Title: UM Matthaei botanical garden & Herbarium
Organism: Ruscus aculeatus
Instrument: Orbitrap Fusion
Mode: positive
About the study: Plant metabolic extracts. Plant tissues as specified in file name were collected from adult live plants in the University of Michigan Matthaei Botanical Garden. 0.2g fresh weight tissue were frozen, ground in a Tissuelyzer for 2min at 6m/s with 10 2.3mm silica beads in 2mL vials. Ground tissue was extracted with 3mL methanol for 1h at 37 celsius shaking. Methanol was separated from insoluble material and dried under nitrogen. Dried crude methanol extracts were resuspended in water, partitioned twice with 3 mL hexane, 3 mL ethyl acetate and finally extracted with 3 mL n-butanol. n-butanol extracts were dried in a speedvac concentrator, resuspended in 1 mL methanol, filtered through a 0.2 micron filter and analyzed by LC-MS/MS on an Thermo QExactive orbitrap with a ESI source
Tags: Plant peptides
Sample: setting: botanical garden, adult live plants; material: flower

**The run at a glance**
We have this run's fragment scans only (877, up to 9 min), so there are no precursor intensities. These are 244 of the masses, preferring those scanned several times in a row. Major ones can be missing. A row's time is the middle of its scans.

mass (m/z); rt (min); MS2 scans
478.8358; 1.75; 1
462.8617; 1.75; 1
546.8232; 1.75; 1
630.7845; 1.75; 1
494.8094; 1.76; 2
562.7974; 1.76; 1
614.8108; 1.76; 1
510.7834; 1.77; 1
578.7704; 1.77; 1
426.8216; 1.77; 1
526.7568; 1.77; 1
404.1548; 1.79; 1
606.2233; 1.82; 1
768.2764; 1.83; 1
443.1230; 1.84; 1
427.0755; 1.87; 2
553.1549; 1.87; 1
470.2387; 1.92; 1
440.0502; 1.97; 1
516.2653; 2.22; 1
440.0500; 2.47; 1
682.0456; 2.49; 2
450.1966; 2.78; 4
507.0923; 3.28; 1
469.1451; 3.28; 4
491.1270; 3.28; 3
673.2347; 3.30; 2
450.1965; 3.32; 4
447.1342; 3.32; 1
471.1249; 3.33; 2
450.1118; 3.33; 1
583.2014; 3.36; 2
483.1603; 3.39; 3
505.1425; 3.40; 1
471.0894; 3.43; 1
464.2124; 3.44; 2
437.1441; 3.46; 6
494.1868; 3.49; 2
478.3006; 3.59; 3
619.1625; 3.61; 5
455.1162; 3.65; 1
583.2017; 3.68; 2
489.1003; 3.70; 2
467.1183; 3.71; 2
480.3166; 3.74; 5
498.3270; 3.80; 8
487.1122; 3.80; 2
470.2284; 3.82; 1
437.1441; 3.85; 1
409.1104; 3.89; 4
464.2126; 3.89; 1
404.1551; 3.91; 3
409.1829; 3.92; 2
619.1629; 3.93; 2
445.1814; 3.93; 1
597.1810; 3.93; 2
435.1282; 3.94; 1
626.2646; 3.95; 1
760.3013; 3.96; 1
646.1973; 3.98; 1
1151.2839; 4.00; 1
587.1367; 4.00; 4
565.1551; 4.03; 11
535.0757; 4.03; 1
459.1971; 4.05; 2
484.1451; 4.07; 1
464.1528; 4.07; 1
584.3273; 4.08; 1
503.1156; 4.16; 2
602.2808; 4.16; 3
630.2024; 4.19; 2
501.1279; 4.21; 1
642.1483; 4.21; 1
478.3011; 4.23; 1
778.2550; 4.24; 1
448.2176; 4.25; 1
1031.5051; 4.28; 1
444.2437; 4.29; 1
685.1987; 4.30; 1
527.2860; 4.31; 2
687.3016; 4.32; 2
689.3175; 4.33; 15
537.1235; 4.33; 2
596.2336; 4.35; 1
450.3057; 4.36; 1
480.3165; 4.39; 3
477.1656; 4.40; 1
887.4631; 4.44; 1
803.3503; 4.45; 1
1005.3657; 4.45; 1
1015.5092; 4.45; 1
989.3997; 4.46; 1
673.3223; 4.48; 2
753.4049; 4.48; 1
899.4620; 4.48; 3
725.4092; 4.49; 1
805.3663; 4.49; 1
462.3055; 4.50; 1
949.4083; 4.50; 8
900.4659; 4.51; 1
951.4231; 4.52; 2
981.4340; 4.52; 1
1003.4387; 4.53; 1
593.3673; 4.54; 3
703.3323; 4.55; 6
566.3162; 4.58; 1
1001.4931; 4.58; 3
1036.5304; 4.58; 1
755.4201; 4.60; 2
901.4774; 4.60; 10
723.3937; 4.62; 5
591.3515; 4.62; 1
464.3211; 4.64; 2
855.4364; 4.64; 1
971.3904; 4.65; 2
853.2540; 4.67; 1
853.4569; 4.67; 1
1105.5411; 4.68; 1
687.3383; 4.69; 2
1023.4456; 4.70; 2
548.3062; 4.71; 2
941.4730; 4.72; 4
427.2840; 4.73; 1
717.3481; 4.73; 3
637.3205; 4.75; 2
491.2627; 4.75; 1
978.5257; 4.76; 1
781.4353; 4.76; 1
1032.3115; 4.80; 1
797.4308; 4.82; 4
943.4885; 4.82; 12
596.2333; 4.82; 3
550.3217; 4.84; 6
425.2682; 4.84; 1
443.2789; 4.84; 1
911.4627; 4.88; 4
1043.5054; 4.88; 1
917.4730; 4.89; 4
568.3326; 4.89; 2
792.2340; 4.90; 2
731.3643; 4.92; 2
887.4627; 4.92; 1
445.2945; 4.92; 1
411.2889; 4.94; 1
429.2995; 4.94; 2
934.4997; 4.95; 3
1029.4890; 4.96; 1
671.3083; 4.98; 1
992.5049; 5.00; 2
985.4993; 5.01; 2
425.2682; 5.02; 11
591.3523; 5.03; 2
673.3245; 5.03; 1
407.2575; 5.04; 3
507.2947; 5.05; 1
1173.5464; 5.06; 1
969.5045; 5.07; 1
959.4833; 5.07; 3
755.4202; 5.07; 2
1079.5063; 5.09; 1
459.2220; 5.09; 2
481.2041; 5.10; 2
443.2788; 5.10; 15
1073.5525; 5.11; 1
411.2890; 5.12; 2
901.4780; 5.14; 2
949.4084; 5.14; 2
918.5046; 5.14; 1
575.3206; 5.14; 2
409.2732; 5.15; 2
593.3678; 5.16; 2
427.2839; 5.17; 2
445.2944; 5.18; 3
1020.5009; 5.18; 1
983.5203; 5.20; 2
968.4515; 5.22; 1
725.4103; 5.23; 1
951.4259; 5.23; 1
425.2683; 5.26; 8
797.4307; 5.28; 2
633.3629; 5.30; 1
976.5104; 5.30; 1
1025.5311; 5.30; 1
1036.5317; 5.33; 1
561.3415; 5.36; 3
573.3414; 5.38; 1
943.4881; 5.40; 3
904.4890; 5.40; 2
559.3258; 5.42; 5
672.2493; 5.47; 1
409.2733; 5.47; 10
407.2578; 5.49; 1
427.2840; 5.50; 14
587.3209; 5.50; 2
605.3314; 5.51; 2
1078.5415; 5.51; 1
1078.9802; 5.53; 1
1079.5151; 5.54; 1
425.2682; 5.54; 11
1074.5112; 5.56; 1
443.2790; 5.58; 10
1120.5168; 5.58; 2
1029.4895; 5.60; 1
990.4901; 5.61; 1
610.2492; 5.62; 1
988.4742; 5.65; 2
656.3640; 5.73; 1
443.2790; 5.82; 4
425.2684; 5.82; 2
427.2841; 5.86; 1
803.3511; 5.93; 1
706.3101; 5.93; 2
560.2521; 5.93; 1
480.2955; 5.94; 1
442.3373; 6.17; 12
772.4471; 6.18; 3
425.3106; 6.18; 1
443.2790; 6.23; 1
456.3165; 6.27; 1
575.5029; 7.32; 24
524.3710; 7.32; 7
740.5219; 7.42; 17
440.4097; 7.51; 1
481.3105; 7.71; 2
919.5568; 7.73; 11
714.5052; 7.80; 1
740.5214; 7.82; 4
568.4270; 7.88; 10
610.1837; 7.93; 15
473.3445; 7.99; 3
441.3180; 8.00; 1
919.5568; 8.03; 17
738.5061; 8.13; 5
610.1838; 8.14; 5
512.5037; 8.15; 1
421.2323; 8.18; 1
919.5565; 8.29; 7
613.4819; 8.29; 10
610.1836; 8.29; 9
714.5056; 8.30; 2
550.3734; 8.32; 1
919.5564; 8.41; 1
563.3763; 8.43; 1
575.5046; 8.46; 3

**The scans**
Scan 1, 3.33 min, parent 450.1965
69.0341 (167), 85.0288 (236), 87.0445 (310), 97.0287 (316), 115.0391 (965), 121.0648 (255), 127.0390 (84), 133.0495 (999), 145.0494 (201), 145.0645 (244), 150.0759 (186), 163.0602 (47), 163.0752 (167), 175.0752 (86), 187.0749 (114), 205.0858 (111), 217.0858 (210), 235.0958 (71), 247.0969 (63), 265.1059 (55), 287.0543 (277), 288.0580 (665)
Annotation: osmanthuside H, OCC1(O)COC(OCC2OC(OCCc3ccc(O)cc3)C(O)C(O)C2O)C1O or a close isomer (C19H28O11, [M+NH4]+). Confidence 0.91. Likely class: Phenols.
Annotated peaks:
  69.0341 C4H5O+
  85.0288 C4H5O2+
  87.0445 C4H7O2+
  97.0287 C5H5O2+
  115.0391 C5H7O3+
  121.0648 C8H9O+
  127.0390 C6H7O3+
  133.0495 C5H9O4+
  145.0494 C6H9O4+
  145.0645 C10H9O+
  150.0759 C5H12NO4+
  163.0602 C6H11O5+
  163.0752 C10H11O2+
  175.0752 C11H11O2+
  187.0749 C12H11O2+
  205.0858 C12H13O3+
  217.0858 C13H13O3+
  235.0958 C13H15O4+
  247.0969 C14H15O4+

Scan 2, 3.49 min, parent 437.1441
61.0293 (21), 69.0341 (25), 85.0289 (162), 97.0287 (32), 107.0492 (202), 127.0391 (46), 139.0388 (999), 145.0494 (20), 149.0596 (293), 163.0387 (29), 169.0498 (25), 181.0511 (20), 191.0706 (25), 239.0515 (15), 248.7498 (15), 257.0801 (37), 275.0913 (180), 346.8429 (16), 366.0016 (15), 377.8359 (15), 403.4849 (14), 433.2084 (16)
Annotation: [M+H]+ of C21H24O10; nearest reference OCC1OC(Oc2cc(O)c3c(c2)OC(c2ccc(O)cc2)C(O)C3)C(O)C(O)C1O, or a close isomer. (Phenylpropanoids and polyketides / Flavonoids).
Annotated peaks:
  107.0492 C7H7O+
  139.0388 C7H7O3+
  149.0596 C9H9O2+
  163.0387 C9H7O3+
  169.0498 C8H9O4+
  191.0706 C11H11O3+
  257.0801 C15H13O4+
  275.0913 C15H15O5+

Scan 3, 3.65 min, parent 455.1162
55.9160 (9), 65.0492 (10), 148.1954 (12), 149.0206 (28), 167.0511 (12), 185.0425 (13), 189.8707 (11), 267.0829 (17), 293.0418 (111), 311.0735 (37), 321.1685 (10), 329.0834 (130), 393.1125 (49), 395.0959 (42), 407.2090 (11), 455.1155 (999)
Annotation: Tentatively Licoagroside B, Cc1occc(=O)c1OC1OC(COC(=O)CC(C)(O)CC(=O)O)C(O)C(O)C1O or a related isomer (C18H24O12, [M+Na]+). Confidence 0.66.
Annotated peaks:
  149.0206 C6H6NaO3+
  185.0425 C6H10NaO5+
  311.0735 C12H16NaO8+
  329.0834 C12H18NaO9+
  395.0959 C16H20NaO10+ (loss of C2H4O2)
  455.1155 C18H24NaO12+ precursor

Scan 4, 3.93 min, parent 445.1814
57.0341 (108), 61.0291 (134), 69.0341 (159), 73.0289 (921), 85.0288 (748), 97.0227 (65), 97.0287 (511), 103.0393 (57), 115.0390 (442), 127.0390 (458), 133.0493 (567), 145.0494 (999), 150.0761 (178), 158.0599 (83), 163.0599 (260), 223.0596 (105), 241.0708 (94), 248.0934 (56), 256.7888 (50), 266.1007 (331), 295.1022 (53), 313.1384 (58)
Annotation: Tentatively Vicianin, N#CC(OC1OC(COC2OCC(O)C(O)C2O)C(O)C(O)C1O)c1ccccc1 or a related isomer (C19H25NO10, [M+NH4]+). Confidence 0.51.
Annotated peaks:
  57.0341 C3H5O+
  61.0291 C2H5O2+
  69.0341 C4H5O+
  73.0289 C3H5O2+
  85.0288 C4H5O2+
  97.0287 C5H5O2+
  103.0393 C4H7O3+
  115.0390 C5H7O3+
  127.0390 C6H7O3+
  133.0493 C5H9O4+
  145.0494 C6H9O4+
  150.0761 C5H12NO4+
  158.0599 C10H8NO+
  163.0599 C6H11O5+
  223.0596 C11H11O5+
  241.0708 C11H13O6+
  295.1022 C11H19O9+
Ranked candidates for C19H25NO10 [M+NH4]+:
  Vicianin, N#CC(OC1OC(COC2OCC(O)C(O)C2O)C(O)C(O)C1O)c1ccccc1, p=0.38
  N#CCc1ccc(OC2OC(COC3OCC(O)C(O)C3O)C(O)C(O)C2O)cc1 (in silico), p=0.04
  other, p=0.58

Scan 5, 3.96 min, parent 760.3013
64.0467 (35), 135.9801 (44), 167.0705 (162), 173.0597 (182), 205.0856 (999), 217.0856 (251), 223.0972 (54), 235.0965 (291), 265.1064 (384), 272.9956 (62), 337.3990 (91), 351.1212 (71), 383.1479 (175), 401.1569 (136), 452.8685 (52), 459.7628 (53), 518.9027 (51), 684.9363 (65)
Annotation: C34H46O18, [M+NH4]+: Eleutheroside E or an isomer (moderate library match). COc1cc(C2OCC3C(c4cc(OC)c(OC5OC(CO)C(O)C(O)C5O)c(OC)c4)OCC23)cc(OC)c1OC1OC(CO)C(O)C(O)C1O.
Annotated peaks:
  167.0705 C9H11O3+
  173.0597 C11H9O2+
  205.0856 C12H13O3+
  217.0856 C13H13O3+
  235.0965 C13H15O4+
  265.1064 C14H17O5+
  383.1479 C22H23O6+

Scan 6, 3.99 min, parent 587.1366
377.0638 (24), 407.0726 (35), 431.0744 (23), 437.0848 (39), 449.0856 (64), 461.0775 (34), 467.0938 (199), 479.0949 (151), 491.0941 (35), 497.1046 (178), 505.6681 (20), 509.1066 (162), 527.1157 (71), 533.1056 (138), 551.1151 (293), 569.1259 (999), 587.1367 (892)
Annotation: [M+Na]+ of C26H28O14. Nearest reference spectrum Schaftoside, O=c1cc(-c2ccc(O)cc2)oc2c(C3OCC(O)C(O)C3O)c(O)c(C3OC(CO)C(O)C(O)C3O)c(O)c12; the fit is partial, so an isomer is as likely. Ambiguous: Isoschaftoside (O=c1cc(-c2ccc(O)cc2)oc2c(C3OC(CO)C(O)C(O)C3O)c(O)c(C3OCC(O)C(O)C3O)c(O)c12) fits too. Belongs to Phenylpropanoids and polyketides > Flavonoids.
Annotated peaks:
  377.0638 C19H14NaO7+
  407.0726 C20H16NaO8+
  437.0848 C21H18NaO9+
  467.0938 C22H20NaO10+
  479.0949 C23H20NaO10+
  497.1046 C23H22NaO11+ (loss of C3H6O3)
  527.1157 C24H24NaO12+ (loss of C2H4O2)
  569.1259 C26H26NaO13+ (loss of H2O)
  587.1367 C26H28NaO14+ precursor

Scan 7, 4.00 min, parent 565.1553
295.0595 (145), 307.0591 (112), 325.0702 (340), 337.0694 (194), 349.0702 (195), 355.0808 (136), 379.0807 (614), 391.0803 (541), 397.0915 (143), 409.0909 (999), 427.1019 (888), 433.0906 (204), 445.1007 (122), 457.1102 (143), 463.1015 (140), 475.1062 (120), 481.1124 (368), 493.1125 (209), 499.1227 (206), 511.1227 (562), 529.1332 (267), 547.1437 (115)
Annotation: Elutes with scan 6, and together they fit one molecule, C26H28O14, as [M+Na]+ there and [M+H]+ here. From this scan alone: Isoschaftoside, C26H28O14, [M+H]+, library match (level 2). SMILES C1(O)C(O)C(CO)OC(c2c(O)c(C3OCC(O)C(O)C3O)c(O)c3c(=O)cc(-c4ccc(O)cc4)oc23)C1O Ambiguous: Schaftoside (O=c1cc(-c2ccc(O)cc2)oc2c(C3OCC(O)C(O)C3O)c(O)c(C3OC(CO)C(O)C(O)C3O)c(O)c12) fits too. Belongs to Phenylpropanoids and polyketides / Flavonoids.
Annotated peaks:
  295.0595 C17H11O5+
  325.0702 C18H13O6+
  355.0808 C19H15O7+
  397.0915 C21H17O8+
  427.1019 C22H19O9+
  433.0906 C24H17O8+
  463.1015 C25H19O9+
  481.1124 C25H21O10+
  493.1125 C26H21O10+
  499.1227 C25H23O11+
  511.1227 C26H23O11+ (loss of 3 H2O)
  529.1332 C26H25O12+ (loss of 2 H2O)

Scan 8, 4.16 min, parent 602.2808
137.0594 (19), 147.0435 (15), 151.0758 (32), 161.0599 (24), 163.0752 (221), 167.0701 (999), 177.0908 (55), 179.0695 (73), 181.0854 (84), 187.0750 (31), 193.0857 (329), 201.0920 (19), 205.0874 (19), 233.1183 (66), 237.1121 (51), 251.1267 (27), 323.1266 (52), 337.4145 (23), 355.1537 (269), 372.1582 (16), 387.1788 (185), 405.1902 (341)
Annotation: Tentatively COc1cc(CC(CO)C(COC2OC(CO)C(O)C(O)C2O)Cc2cc(OC)c(O)c(OC)c2)cc(OC)c1O or a related isomer (C28H40O13, [M+NH4]+). Confidence 0.51. Likely class: Lignan glycosides.
Annotated peaks:
  163.0752 C10H11O2+
  167.0701 C9H11O3+
  177.0908 C11H13O2+
  179.0695 C10H11O3+
  181.0854 C10H13O3+
  193.0857 C11H13O3+
  233.1183 C14H17O3+
  237.1121 C13H17O4+
  405.1902 C22H29O7+
Ranked candidates for C28H40O13 [M+NH4]+:
  COc1cc(CC(CO)C(COC2OC(CO)C(O)C(O)C2O)Cc2cc(OC)c(O)c(OC)c2)cc(OC)c1O, p=0.23
  COCC(Cc1cc(OC)c(O)c(OC)c1)C(COC1OC(CO)C(O)C(O)C1O)Cc1cc(O)c(O)c(OC)c1, p=0.04
  COc1cc(CC(CO)C(CO)Cc2cc(OC)c(OC3OC(CO)C(O)C(O)C3O)c(OC)c2)cc(OC)c1O, p=0.03
  other, p=0.70

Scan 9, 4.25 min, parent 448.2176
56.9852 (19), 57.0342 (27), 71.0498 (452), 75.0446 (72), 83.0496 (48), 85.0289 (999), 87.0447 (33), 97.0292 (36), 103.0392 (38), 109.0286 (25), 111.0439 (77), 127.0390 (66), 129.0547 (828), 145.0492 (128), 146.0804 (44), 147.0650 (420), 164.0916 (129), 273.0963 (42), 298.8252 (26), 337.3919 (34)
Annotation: Tentatively CC1OC(OC2C(O)C(CO)OC(OCCc3ccccc3)C2O)C(O)C(O)C1O or a related isomer (C20H30O10, [M+NH4]+). Confidence 0.52. Likely class: Organooxygen compounds.
Annotated peaks:
  71.0498 C4H7O+
  75.0446 C3H7O2+
  83.0496 C5H7O+
  85.0289 C4H5O2+
  111.0439 C6H7O2+
  127.0390 C6H7O3+
  129.0547 C6H9O3+
  145.0492 C6H9O4+
  147.0650 C6H11O4+
  164.0916 C6H14NO4+
  273.0963 C12H17O7+

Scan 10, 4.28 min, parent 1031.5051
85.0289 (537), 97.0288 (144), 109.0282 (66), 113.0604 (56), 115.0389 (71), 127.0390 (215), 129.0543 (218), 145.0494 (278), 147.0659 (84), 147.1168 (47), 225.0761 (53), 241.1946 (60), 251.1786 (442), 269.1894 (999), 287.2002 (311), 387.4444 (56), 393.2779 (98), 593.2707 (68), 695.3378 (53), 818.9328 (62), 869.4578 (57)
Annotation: Tentatively Ruscoside, C=C(CCC1(O)OC2CC3C4CC=C5CC(OC6OCC(O)C(O)C6OC6OC(C)C(O)C(OC7OC(CO)C(O)C(O)C7O)C6O)CC(O)C5(C)C4CCC3(C)C2C1C)COC1OC(CO)C(O)C(O)C1O or a related isomer (C50H80O23, [M+H-H2O]+). Confidence 0.51. Likely class: Steroids and steroid derivatives.
Annotated peaks:
  85.0289 C4H5O2+
  97.0288 C5H5O2+
  109.0282 C6H5O2+
  113.0604 C6H9O2+
  115.0389 C5H7O3+
  127.0390 C6H7O3+
  129.0543 C6H9O3+
  145.0494 C6H9O4+
  147.0659 C6H11O4+
  147.1168 C11H15+
  225.0761 C11H13O5+
  241.1946 C18H25+
  251.1786 C19H23+
  269.1894 C19H25O+
  287.2002 C19H27O2+
  393.2779 C27H37O2+

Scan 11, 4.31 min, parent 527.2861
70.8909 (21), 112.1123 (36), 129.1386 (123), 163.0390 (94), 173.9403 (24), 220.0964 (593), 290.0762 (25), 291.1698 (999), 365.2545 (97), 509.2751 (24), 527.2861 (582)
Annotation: [M+H]+ of C28H38N4O6; best candidate, uncertain: O=C(C=Cc1ccc(O)c(O)c1)NCCCNCCCCNCCCNC(=O)C=Cc1ccc(O)c(O)c1. Confidence 0.62. Likely class: Cinnamic acids and derivatives.
Annotated peaks:
  129.1386 C7H17N2+
  163.0390 C9H7O3+
  220.0964 C12H14NO3+
  291.1698 C16H23N2O3+
  365.2545 C19H33N4O3+
  527.2861 C28H39N4O6+ precursor
Ranked candidates for C28H38N4O6 [M+H]+:
  O=C(C=Cc1ccc(O)c(O)c1)NCCCNCCCCNCCCNC(=O)C=Cc1ccc(O)c(O)c1, p=0.62
  NCCCNCCCCN(CCCNC(=O)C=Cc1ccc(O)c(O)c1)C(=O)C=Cc1ccc(O)c(O)c1, p=0.04
  NCCCN(CCCCN(CCCN)C(=O)C=Cc1ccc(O)c(O)c1)C(=O)C=Cc1ccc(O)c(O)c1, p=0.04
  other, p=0.30

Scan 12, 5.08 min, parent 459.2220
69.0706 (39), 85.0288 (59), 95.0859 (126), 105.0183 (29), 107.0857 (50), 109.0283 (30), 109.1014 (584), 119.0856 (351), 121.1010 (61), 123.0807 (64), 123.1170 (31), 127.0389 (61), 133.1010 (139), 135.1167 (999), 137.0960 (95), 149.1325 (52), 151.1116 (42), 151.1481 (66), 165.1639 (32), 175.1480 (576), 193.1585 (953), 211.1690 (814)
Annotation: Tentatively CC1=CC(=O)CC(C)(C)C1CCC(C)OC1OC(COC(=O)CC(=O)O)C(O)C(O)C1O or a related isomer (C22H34O10, [M+H]+). Confidence 0.70. Likely class: Fatty Acyls.
Annotated peaks:
  85.0288 C4H5O2+
  95.0859 C7H11+
  107.0857 C8H11+
  109.1014 C8H13+
  119.0856 C9H11+
  121.1010 C9H13+
  123.0807 C8H11O+
  127.0389 C6H7O3+
  133.1010 C10H13+
  135.1167 C10H15+
  137.0960 C9H13O+
  149.1325 C11H17+
  151.1116 C10H15O+
  151.1481 C11H19+
  175.1480 C13H19+
  193.1585 C13H21O+
  211.1690 C13H23O2+

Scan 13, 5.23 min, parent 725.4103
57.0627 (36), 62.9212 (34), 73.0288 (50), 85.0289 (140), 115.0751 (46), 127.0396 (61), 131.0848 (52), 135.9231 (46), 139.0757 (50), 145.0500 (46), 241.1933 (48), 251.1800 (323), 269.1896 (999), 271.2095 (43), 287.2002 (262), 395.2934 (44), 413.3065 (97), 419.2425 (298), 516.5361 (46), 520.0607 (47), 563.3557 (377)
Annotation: Tentatively CC1CCC2(OC1)OC1CC3C4CC=C5CC(O)CC(OC6OCC(O)C(O)C6OC6OC(CO)C(O)C(O)C6O)C5(C)C4CCC3(C)C1C2C or a related isomer (C38H60O13, [M+H]+). Confidence 0.50. Likely class: Steroids and steroid derivatives.
Annotated peaks:
  73.0288 C3H5O2+
  85.0289 C4H5O2+
  115.0751 C6H11O2+
  127.0396 C6H7O3+
  131.0848 C10H11+
  139.0757 C8H11O2+
  145.0500 C6H9O4+
  251.1800 C19H23+
  269.1896 C19H25O+
  287.2002 C19H27O2+
  395.2934 C27H39O2+
  413.3065 C27H41O3+
  419.2425 C24H35O6+

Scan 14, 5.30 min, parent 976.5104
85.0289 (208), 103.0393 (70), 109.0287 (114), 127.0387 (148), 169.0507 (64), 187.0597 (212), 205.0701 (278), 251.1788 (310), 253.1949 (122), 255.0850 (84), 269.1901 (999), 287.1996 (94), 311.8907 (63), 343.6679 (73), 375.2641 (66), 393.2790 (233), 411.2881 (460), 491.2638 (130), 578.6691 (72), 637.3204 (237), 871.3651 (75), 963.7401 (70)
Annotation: Tentatively C=C(CCC1(O)OC2CC3C4CC=C5CC(O)CC(OC6OC(COC(C)=O)C(O)C(O)C6OC6OC(C)C(O)C(O)C6O)C5(C)C4CCC3(C)C2C1C)COC1OC(CO)C(O)C(O)C1O or a related isomer (C47H74O20, [M+NH4]+). Confidence 0.51. Likely class: Steroids and steroid derivatives.
Annotated peaks:
  85.0289 C4H5O2+
  103.0393 C4H7O3+
  109.0287 C6H5O2+
  127.0387 C6H7O3+
  187.0597 C8H11O5+
  205.0701 C8H13O6+
  251.1788 C19H23+
  253.1949 C19H25+
  269.1901 C19H25O+
  393.2790 C27H37O2+
  491.2638 C27H39O8+
  637.3204 C33H49O12+
Ranked candidates for C47H74O20 [M+NH4]+:
  C=C(CCC1(O)OC2CC3C4CC=C5CC(O)CC(OC6OC(COC(C)=O)C(O)C(O)C6OC6OC(C)C(O)C(O)C6O)C5(C)C4CCC3(C)C2C1C)COC1OC(CO)C(O)C(O)C1O, p=0.39
  other, p=0.61

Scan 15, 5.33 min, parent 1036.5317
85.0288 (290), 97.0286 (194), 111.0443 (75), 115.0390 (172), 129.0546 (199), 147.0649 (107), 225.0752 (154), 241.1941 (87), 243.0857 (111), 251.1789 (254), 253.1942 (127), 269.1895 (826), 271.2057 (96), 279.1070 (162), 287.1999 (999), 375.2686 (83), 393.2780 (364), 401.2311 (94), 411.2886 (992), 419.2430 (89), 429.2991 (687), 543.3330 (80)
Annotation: Tentatively C=C(CCC1(O)OC2CC3C4CC=C5CC(O)CC(OC6OCC(O)C(OC7OCC(O)C(O)C7O)C6OC6OC(C)C(O)C(O)C6O)C5(C)C4CCC3(C)C2C1C)COC1OC(CO)C(O)C(O)C1O or a related isomer (C49H78O22, [M+NH4]+). Confidence 0.52. Likely class: Steroids and steroid derivatives.
Annotated peaks:
  85.0288 C4H5O2+
  97.0286 C5H5O2+
  111.0443 C6H7O2+
  115.0390 C5H7O3+
  129.0546 C6H9O3+
  147.0649 C6H11O4+
  225.0752 C11H13O5+
  243.0857 C11H15O6+
  251.1789 C19H23+
  253.1942 C19H25+
  269.1895 C19H25O+
  271.2057 C19H27O+
  279.1070 C11H19O8+
  287.1999 C19H27O2+
  375.2686 C27H35O+
  393.2780 C27H37O2+
  401.2311 C24H33O5+
  411.2886 C27H39O3+
  419.2430 C24H35O6+
  429.2991 C27H41O4+

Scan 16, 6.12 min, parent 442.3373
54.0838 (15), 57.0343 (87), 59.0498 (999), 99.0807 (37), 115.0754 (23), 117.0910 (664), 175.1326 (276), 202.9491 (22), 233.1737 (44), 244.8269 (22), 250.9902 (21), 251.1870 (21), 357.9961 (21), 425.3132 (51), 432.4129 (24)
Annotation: [M+NH4]+ of C21H44O8, probably PPG (7), CC(O)COC(C)COC(C)COC(C)COC(C)COC(C)COC(C)CO. Confidence 0.86. Likely class: Organooxygen compounds.
Annotated peaks:
  57.0343 C3H5O+
  59.0498 C3H7O+
  117.0910 C6H13O2+
  175.1326 C9H19O3+
Ranked candidates for C21H44O8 [M+NH4]+:
  PPG (7), CC(O)COC(C)COC(C)COC(C)COC(C)COC(C)COC(C)CO, p=0.86
  CC(O)COCC(C)OCC(C)OCC(C)OCC(C)OCC(C)OCC(C)O, p=0.03
  other, p=0.11

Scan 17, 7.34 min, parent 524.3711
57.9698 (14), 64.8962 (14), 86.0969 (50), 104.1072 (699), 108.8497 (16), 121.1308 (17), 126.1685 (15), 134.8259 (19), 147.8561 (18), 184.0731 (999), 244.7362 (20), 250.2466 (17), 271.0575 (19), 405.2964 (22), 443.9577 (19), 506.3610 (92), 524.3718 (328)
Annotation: LPC 18:0, C26H54NO7P, [M+H]+; lysophosphatidylcholine by its class-specific fragments.
Annotated peaks:
  86.0969 C5H12N+
  104.1072 C5H14NO+
  184.0731 C5H15NO4P+
  506.3610 C26H53NO6P+ (loss of H2O)
  524.3718 C26H55NO7P+ precursor

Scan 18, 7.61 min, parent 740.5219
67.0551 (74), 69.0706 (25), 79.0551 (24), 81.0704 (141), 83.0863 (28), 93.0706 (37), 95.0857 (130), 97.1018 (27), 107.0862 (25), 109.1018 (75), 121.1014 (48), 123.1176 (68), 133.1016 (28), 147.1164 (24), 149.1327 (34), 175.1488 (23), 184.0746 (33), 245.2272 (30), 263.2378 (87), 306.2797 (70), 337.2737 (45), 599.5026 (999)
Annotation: [M+H]+ of PE 36:4, C41H74NO8P (rule-based lipid annotation).
Annotated peaks:
  67.0551 C5H7+
  81.0704 C6H9+
  95.0857 C7H11+
  109.1018 C8H13+
  121.1014 C9H13+
  123.1176 C9H15+
  263.2378 C18H31O+
  306.2797 C20H36NO+
  337.2737 C21H37O3+
  599.5026 C39H67O4+

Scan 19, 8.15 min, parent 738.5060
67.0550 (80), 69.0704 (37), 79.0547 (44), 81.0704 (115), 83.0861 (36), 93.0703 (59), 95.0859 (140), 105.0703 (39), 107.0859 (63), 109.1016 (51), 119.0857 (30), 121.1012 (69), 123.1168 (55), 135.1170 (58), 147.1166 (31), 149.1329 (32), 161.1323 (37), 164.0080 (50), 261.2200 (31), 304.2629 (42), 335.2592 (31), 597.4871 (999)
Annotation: Fragments are those of a phosphatidylethanolamine. Mass fits PE 36:5, C41H72NO8P, as [M+H]+.
Annotated peaks:
  67.0550 C5H7+
  79.0547 C6H7+
  81.0704 C6H9+
  93.0703 C7H9+
  95.0859 C7H11+
  107.0859 C8H11+
  109.1016 C8H13+
  121.1012 C9H13+
  123.1168 C9H15+
  135.1170 C10H15+
  304.2629 C20H34NO+
  597.4871 C39H65O4+

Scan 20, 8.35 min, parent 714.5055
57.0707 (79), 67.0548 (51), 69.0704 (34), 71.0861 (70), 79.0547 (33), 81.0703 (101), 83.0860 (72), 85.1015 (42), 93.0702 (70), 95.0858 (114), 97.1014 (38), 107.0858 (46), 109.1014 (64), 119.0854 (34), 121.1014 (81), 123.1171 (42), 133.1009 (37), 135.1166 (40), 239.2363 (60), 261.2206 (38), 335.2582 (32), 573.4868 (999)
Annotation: phosphatidylethanolamine; PE 34:3; C39H72NO8P; [M+H]+. Sum composition; the individual chains are not resolved.
Annotated peaks:
  57.0707 C4H9+
  67.0548 C5H7+
  71.0861 C5H11+
  81.0703 C6H9+
  83.0860 C6H11+
  85.1015 C6H13+
  93.0702 C7H9+
  95.0858 C7H11+
  107.0858 C8H11+
  109.1014 C8H13+
  121.1014 C9H13+
  123.1171 C9H15+
  135.1166 C10H15+
  239.2363 C16H31O+
  573.4868 C37H65O4+

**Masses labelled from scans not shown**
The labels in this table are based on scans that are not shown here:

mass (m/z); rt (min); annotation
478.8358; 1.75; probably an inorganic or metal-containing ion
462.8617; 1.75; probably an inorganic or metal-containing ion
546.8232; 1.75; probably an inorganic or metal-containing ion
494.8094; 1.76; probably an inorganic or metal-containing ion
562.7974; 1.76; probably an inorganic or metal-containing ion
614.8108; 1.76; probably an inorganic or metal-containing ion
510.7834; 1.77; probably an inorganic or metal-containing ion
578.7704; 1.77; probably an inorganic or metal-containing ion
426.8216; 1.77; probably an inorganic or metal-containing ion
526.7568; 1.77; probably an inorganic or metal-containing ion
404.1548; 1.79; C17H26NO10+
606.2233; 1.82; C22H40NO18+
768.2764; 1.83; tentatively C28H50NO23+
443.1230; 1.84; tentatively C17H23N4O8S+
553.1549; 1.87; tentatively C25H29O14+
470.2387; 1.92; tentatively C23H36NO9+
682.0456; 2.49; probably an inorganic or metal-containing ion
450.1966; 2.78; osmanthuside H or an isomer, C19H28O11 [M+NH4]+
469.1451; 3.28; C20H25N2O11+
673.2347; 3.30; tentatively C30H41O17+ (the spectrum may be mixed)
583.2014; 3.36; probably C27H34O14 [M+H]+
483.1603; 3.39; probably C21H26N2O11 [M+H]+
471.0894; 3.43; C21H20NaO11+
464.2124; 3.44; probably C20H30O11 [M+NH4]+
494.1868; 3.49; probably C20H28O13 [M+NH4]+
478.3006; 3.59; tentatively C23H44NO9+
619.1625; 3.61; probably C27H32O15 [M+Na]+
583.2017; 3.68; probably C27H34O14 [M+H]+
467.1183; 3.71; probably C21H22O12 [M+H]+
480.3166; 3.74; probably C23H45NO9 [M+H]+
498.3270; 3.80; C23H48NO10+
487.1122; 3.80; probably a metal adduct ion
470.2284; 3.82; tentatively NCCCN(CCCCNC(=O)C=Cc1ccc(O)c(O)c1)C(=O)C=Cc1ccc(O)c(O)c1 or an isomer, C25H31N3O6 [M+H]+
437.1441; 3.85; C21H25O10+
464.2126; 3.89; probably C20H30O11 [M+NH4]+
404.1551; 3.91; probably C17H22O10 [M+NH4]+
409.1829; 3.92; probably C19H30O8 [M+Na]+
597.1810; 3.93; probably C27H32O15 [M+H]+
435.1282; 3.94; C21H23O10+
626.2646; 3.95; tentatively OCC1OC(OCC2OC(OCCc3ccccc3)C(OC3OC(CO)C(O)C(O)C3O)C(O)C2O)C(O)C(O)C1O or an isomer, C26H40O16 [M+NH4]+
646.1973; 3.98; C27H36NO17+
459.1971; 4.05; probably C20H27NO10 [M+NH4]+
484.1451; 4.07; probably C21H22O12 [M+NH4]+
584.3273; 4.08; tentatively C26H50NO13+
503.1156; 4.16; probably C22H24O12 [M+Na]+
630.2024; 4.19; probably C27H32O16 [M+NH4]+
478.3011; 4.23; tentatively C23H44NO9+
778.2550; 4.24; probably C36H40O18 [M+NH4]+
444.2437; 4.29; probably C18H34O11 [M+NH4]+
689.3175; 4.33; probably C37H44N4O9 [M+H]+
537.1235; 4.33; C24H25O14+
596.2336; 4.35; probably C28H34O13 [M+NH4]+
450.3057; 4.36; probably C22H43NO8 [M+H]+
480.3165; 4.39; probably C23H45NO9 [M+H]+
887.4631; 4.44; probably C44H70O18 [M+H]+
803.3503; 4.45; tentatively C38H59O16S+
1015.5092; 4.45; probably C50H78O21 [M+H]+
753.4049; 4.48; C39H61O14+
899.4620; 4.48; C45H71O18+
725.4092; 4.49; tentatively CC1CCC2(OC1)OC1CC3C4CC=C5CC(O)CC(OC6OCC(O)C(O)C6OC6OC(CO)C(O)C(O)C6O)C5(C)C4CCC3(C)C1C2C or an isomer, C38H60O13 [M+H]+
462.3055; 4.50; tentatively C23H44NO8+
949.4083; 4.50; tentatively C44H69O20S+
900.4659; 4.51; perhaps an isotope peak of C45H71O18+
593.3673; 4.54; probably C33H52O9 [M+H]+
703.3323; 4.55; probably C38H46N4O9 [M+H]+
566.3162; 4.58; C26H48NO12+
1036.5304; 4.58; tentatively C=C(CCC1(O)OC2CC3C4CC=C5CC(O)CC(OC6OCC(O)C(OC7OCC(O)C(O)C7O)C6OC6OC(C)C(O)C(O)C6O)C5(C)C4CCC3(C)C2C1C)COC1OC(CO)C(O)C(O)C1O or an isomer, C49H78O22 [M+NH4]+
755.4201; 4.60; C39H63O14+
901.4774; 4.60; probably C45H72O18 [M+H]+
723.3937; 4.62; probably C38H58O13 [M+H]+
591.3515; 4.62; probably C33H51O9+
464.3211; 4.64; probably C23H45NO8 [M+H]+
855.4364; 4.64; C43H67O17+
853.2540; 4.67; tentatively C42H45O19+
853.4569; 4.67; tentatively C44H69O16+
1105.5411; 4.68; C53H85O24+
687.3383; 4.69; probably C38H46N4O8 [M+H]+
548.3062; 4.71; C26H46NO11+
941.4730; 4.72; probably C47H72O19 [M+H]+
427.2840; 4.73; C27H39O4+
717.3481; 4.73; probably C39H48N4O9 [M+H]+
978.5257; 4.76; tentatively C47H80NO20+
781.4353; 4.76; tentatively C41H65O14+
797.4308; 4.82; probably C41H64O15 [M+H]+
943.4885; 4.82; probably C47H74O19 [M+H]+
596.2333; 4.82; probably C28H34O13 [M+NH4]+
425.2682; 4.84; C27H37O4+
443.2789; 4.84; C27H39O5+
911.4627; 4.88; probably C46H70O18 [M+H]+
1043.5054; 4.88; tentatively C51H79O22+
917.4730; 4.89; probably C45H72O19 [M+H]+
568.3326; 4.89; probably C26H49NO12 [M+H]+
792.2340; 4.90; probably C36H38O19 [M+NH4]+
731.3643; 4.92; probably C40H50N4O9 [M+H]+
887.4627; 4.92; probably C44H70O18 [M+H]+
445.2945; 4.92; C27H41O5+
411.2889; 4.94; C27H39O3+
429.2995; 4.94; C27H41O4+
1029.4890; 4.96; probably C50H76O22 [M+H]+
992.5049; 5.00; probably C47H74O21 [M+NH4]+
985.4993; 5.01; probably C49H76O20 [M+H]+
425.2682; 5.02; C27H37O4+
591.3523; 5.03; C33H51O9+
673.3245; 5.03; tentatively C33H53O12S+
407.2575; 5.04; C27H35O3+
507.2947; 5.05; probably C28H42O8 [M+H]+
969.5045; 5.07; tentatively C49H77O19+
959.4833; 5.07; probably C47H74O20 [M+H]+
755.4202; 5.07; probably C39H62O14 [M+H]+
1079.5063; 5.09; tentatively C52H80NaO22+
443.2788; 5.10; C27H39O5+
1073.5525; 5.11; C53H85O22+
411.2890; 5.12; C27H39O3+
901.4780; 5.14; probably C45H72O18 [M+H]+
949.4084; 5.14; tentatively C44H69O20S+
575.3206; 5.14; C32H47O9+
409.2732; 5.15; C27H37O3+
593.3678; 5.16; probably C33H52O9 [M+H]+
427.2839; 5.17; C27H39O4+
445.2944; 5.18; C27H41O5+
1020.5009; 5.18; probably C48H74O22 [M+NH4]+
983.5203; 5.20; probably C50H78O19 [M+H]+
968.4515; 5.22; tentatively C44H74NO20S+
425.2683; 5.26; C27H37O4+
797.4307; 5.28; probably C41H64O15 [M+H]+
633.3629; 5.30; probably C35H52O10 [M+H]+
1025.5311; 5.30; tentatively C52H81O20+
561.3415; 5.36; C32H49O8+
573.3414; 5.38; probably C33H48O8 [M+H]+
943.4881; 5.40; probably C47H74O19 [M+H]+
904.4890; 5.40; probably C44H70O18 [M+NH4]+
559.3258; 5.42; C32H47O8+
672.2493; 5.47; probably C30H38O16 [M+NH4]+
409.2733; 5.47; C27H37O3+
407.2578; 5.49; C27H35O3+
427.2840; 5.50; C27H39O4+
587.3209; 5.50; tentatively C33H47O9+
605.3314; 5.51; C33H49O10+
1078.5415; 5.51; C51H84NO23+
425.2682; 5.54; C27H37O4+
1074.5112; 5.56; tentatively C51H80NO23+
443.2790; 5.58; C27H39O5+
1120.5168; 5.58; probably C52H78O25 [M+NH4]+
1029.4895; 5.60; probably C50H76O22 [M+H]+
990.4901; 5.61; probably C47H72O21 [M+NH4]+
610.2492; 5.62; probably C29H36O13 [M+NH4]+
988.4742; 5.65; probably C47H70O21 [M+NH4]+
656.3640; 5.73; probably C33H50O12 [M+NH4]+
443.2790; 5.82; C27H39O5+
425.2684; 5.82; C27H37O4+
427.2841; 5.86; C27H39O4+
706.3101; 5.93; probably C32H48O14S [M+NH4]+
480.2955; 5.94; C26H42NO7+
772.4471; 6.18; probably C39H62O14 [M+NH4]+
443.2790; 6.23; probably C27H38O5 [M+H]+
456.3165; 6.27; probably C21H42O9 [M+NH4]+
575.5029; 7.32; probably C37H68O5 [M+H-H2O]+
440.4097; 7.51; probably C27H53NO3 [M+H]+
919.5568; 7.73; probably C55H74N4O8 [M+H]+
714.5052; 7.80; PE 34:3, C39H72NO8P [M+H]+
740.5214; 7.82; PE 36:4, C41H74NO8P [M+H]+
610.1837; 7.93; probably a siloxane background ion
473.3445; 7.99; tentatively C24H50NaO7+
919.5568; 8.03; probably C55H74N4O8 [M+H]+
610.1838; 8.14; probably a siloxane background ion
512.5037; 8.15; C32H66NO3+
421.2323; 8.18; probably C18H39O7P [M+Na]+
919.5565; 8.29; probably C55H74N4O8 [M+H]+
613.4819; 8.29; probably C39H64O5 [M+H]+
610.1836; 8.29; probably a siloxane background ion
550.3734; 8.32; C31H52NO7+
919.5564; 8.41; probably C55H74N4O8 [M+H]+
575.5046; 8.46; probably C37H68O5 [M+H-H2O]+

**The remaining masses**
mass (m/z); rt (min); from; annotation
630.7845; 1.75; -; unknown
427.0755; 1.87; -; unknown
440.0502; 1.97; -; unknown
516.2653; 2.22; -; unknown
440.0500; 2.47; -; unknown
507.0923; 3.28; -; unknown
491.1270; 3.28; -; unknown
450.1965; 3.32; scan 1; osmanthuside H or an isomer, C19H28O11 [M+NH4]+
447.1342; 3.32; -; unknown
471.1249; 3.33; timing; probably [M+K]+ of the molecule that gives 450.1965 (osmanthuside H or an isomer)
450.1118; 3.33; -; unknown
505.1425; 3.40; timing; probably [M+Na]+ of the molecule that gives 483.1603 (C21H26N2O11)
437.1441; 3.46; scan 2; tentatively OCC1OC(Oc2cc(O)c3c(c2)OC(c2ccc(O)cc2)C(O)C3)C(O)C(O)C1O or an isomer, C21H24O10 [M+H]+
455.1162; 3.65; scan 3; tentatively Licoagroside B or an isomer, C18H24O12 [M+Na]+
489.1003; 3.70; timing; probably [M+Na]+ of the molecule that gives 467.1183 (C21H22O12)
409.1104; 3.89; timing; probably [M+Na]+ of the molecule that gives 404.1551 (C17H22O10)
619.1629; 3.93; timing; probably [M+Na]+ of the molecule that gives 597.1810 (C27H32O15)
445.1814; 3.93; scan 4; tentatively Vicianin or an isomer, C19H25NO10 [M+NH4]+
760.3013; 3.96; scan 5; tentatively Eleutheroside E or an isomer, C34H46O18 [M+NH4]+
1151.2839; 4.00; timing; probably [2M+Na]+ of the molecule that gives 565.1551 (putatively Isoschaftoside or an isomer)
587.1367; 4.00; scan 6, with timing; tentatively Schaftoside or an isomer, C26H28O14 [M+Na]+, though it may just be [M+Na]+ of the molecule that gives 565.1551 (putatively Isoschaftoside or an isomer)
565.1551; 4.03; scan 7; putatively Isoschaftoside or an isomer, C26H28O14 [M+H]+
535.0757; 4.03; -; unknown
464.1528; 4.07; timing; probably [M+Na]+ of the molecule that gives 459.1971 (C20H27NO10)
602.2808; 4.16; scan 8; tentatively COc1cc(CC(CO)C(COC2OC(CO)C(O)C(O)C2O)Cc2cc(OC)c(O)c(OC)c2)cc(OC)c1O or an isomer, C28H40O13 [M+NH4]+
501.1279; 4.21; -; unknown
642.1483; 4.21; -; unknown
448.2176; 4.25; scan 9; tentatively CC1OC(OC2C(O)C(CO)OC(OCCc3ccccc3)C2O)C(O)C(O)C1O or an isomer, C20H30O10 [M+NH4]+
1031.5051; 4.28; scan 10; tentatively Ruscoside or an isomer, C50H80O23 [M+H-H2O]+
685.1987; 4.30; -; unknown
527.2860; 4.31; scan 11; tentatively O=C(C=Cc1ccc(O)c(O)c1)NCCCNCCCCNCCCNC(=O)C=Cc1ccc(O)c(O)c1, C28H38N4O6 [M+H]+
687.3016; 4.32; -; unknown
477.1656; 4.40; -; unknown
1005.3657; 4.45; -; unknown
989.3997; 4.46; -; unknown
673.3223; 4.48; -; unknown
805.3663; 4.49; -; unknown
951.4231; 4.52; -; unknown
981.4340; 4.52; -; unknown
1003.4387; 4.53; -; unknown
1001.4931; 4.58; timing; probably [M+H-H2O]+ of the molecule that gives 1036.5304 (C49H78O22)
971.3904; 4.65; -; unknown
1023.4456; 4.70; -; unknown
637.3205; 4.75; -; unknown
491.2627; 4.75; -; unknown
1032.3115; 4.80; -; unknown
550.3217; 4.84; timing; probably [M+H-H2O]+ of the molecule that gives 568.3326 (C26H49NO12)
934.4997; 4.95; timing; probably [M+NH4]+ of the molecule that gives 917.4730 (C45H72O19)
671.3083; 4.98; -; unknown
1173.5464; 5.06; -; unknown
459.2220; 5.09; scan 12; tentatively CC1=CC(=O)CC(C)(C)C1CCC(C)OC1OC(COC(=O)CC(=O)O)C(O)C(O)C1O or an isomer, C22H34O10 [M+H]+
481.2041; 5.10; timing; probably [M+Na]+ of the molecule that gives 459.2220 (C22H34O10)
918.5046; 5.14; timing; probably [M+NH4]+ of the molecule that gives 901.4780 (C45H72O18)
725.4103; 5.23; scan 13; tentatively CC1CCC2(OC1)OC1CC3C4CC=C5CC(O)CC(OC6OCC(O)C(O)C6OC6OC(CO)C(O)C(O)C6O)C5(C)C4CCC3(C)C1C2C or an isomer, C38H60O13 [M+H]+
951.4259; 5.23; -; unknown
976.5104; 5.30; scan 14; tentatively C=C(CCC1(O)OC2CC3C4CC=C5CC(O)CC(OC6OC(COC(C)=O)C(O)C(O)C6OC6OC(C)C(O)C(O)C6O)C5(C)C4CCC3(C)C2C1C)COC1OC(CO)C(O)C(O)C1O or an isomer, C47H74O20 [M+NH4]+
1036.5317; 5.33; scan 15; tentatively C=C(CCC1(O)OC2CC3C4CC=C5CC(O)CC(OC6OCC(O)C(OC7OCC(O)C(O)C7O)C6OC6OC(C)C(O)C(O)C6O)C5(C)C4CCC3(C)C2C1C)COC1OC(CO)C(O)C(O)C1O or an isomer, C49H78O22 [M+NH4]+
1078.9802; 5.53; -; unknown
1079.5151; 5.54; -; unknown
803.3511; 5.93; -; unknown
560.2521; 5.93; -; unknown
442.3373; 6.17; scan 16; likely PPG (7), C21H44O8 [M+NH4]+, usually a lab contaminant
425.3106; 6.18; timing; probably [M+H]+ of the molecule that gives 442.3373 (likely PPG (7)), usually a lab contaminant
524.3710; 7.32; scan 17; LPC 18:0, C26H54NO7P [M+H]+
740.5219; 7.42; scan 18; PE 36:4, C41H74NO8P [M+H]+
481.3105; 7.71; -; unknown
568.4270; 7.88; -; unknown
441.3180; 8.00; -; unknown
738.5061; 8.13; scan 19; PE 36:5, C41H72NO8P [M+H]+
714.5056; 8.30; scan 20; PE 34:3, C39H72NO8P [M+H]+
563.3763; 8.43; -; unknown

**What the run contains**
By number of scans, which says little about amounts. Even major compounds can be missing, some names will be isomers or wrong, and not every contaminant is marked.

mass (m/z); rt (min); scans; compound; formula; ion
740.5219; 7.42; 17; PE 36:4; C41H74NO8P; [M+H]+
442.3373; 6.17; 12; likely PPG (7), usually a lab contaminant; C21H44O8; [M+NH4]+
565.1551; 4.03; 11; putatively Isoschaftoside or an isomer; C26H28O14; [M+H]+
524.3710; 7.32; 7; LPC 18:0; C26H54NO7P; [M+H]+
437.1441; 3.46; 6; tentatively OCC1OC(Oc2cc(O)c3c(c2)OC(c2ccc(O)cc2)C(O)C3)C(O)C(O)C1O or an isomer; C21H24O10; [M+H]+
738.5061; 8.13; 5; PE 36:5; C41H72NO8P; [M+H]+
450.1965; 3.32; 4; osmanthuside H or an isomer; C19H28O11; [M+NH4]+
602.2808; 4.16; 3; tentatively COc1cc(CC(CO)C(COC2OC(CO)C(O)C(O)C2O)Cc2cc(OC)c(O)c(OC)c2)cc(OC)c1O or an isomer; C28H40O13; [M+NH4]+
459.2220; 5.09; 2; tentatively CC1=CC(=O)CC(C)(C)C1CCC(C)OC1OC(COC(=O)CC(=O)O)C(O)C(O)C1O or an isomer; C22H34O10; [M+H]+
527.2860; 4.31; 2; tentatively O=C(C=Cc1ccc(O)c(O)c1)NCCCNCCCCNCCCNC(=O)C=Cc1ccc(O)c(O)c1; C28H38N4O6; [M+H]+
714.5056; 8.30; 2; PE 34:3; C39H72NO8P; [M+H]+
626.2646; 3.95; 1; tentatively OCC1OC(OCC2OC(OCCc3ccccc3)C(OC3OC(CO)C(O)C(O)C3O)C(O)C2O)C(O)C(O)C1O or an isomer; C26H40O16; [M+NH4]+
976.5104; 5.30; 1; tentatively C=C(CCC1(O)OC2CC3C4CC=C5CC(O)CC(OC6OC(COC(C)=O)C(O)C(O)C6OC6OC(C)C(O)C(O)C6O)C5(C)C4CCC3(C)C2C1C)COC1OC(CO)C(O)C(O)C1O or an isomer; C47H74O20; [M+NH4]+
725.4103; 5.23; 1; tentatively CC1CCC2(OC1)OC1CC3C4CC=C5CC(O)CC(OC6OCC(O)C(O)C6OC6OC(CO)C(O)C(O)C6O)C5(C)C4CCC3(C)C1C2C or an isomer; C38H60O13; [M+H]+
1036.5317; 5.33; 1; tentatively C=C(CCC1(O)OC2CC3C4CC=C5CC(O)CC(OC6OCC(O)C(OC7OCC(O)C(O)C7O)C6OC6OC(C)C(O)C(O)C6O)C5(C)C4CCC3(C)C2C1C)COC1OC(CO)C(O)C(O)C1O or an isomer; C49H78O22; [M+NH4]+
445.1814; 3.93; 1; tentatively Vicianin or an isomer; C19H25NO10; [M+NH4]+
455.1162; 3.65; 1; tentatively Licoagroside B or an isomer; C18H24O12; [M+Na]+
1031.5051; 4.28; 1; tentatively Ruscoside or an isomer; C50H80O23; [M+H-H2O]+
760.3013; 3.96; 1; tentatively Eleutheroside E or an isomer; C34H46O18; [M+NH4]+
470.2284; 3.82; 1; tentatively NCCCN(CCCCNC(=O)C=Cc1ccc(O)c(O)c1)C(=O)C=Cc1ccc(O)c(O)c1 or an isomer; C25H31N3O6; [M+H]+
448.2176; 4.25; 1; tentatively CC1OC(OC2C(O)C(CO)OC(OCCc3ccccc3)C2O)C(O)C(O)C1O or an isomer; C20H30O10; [M+NH4]+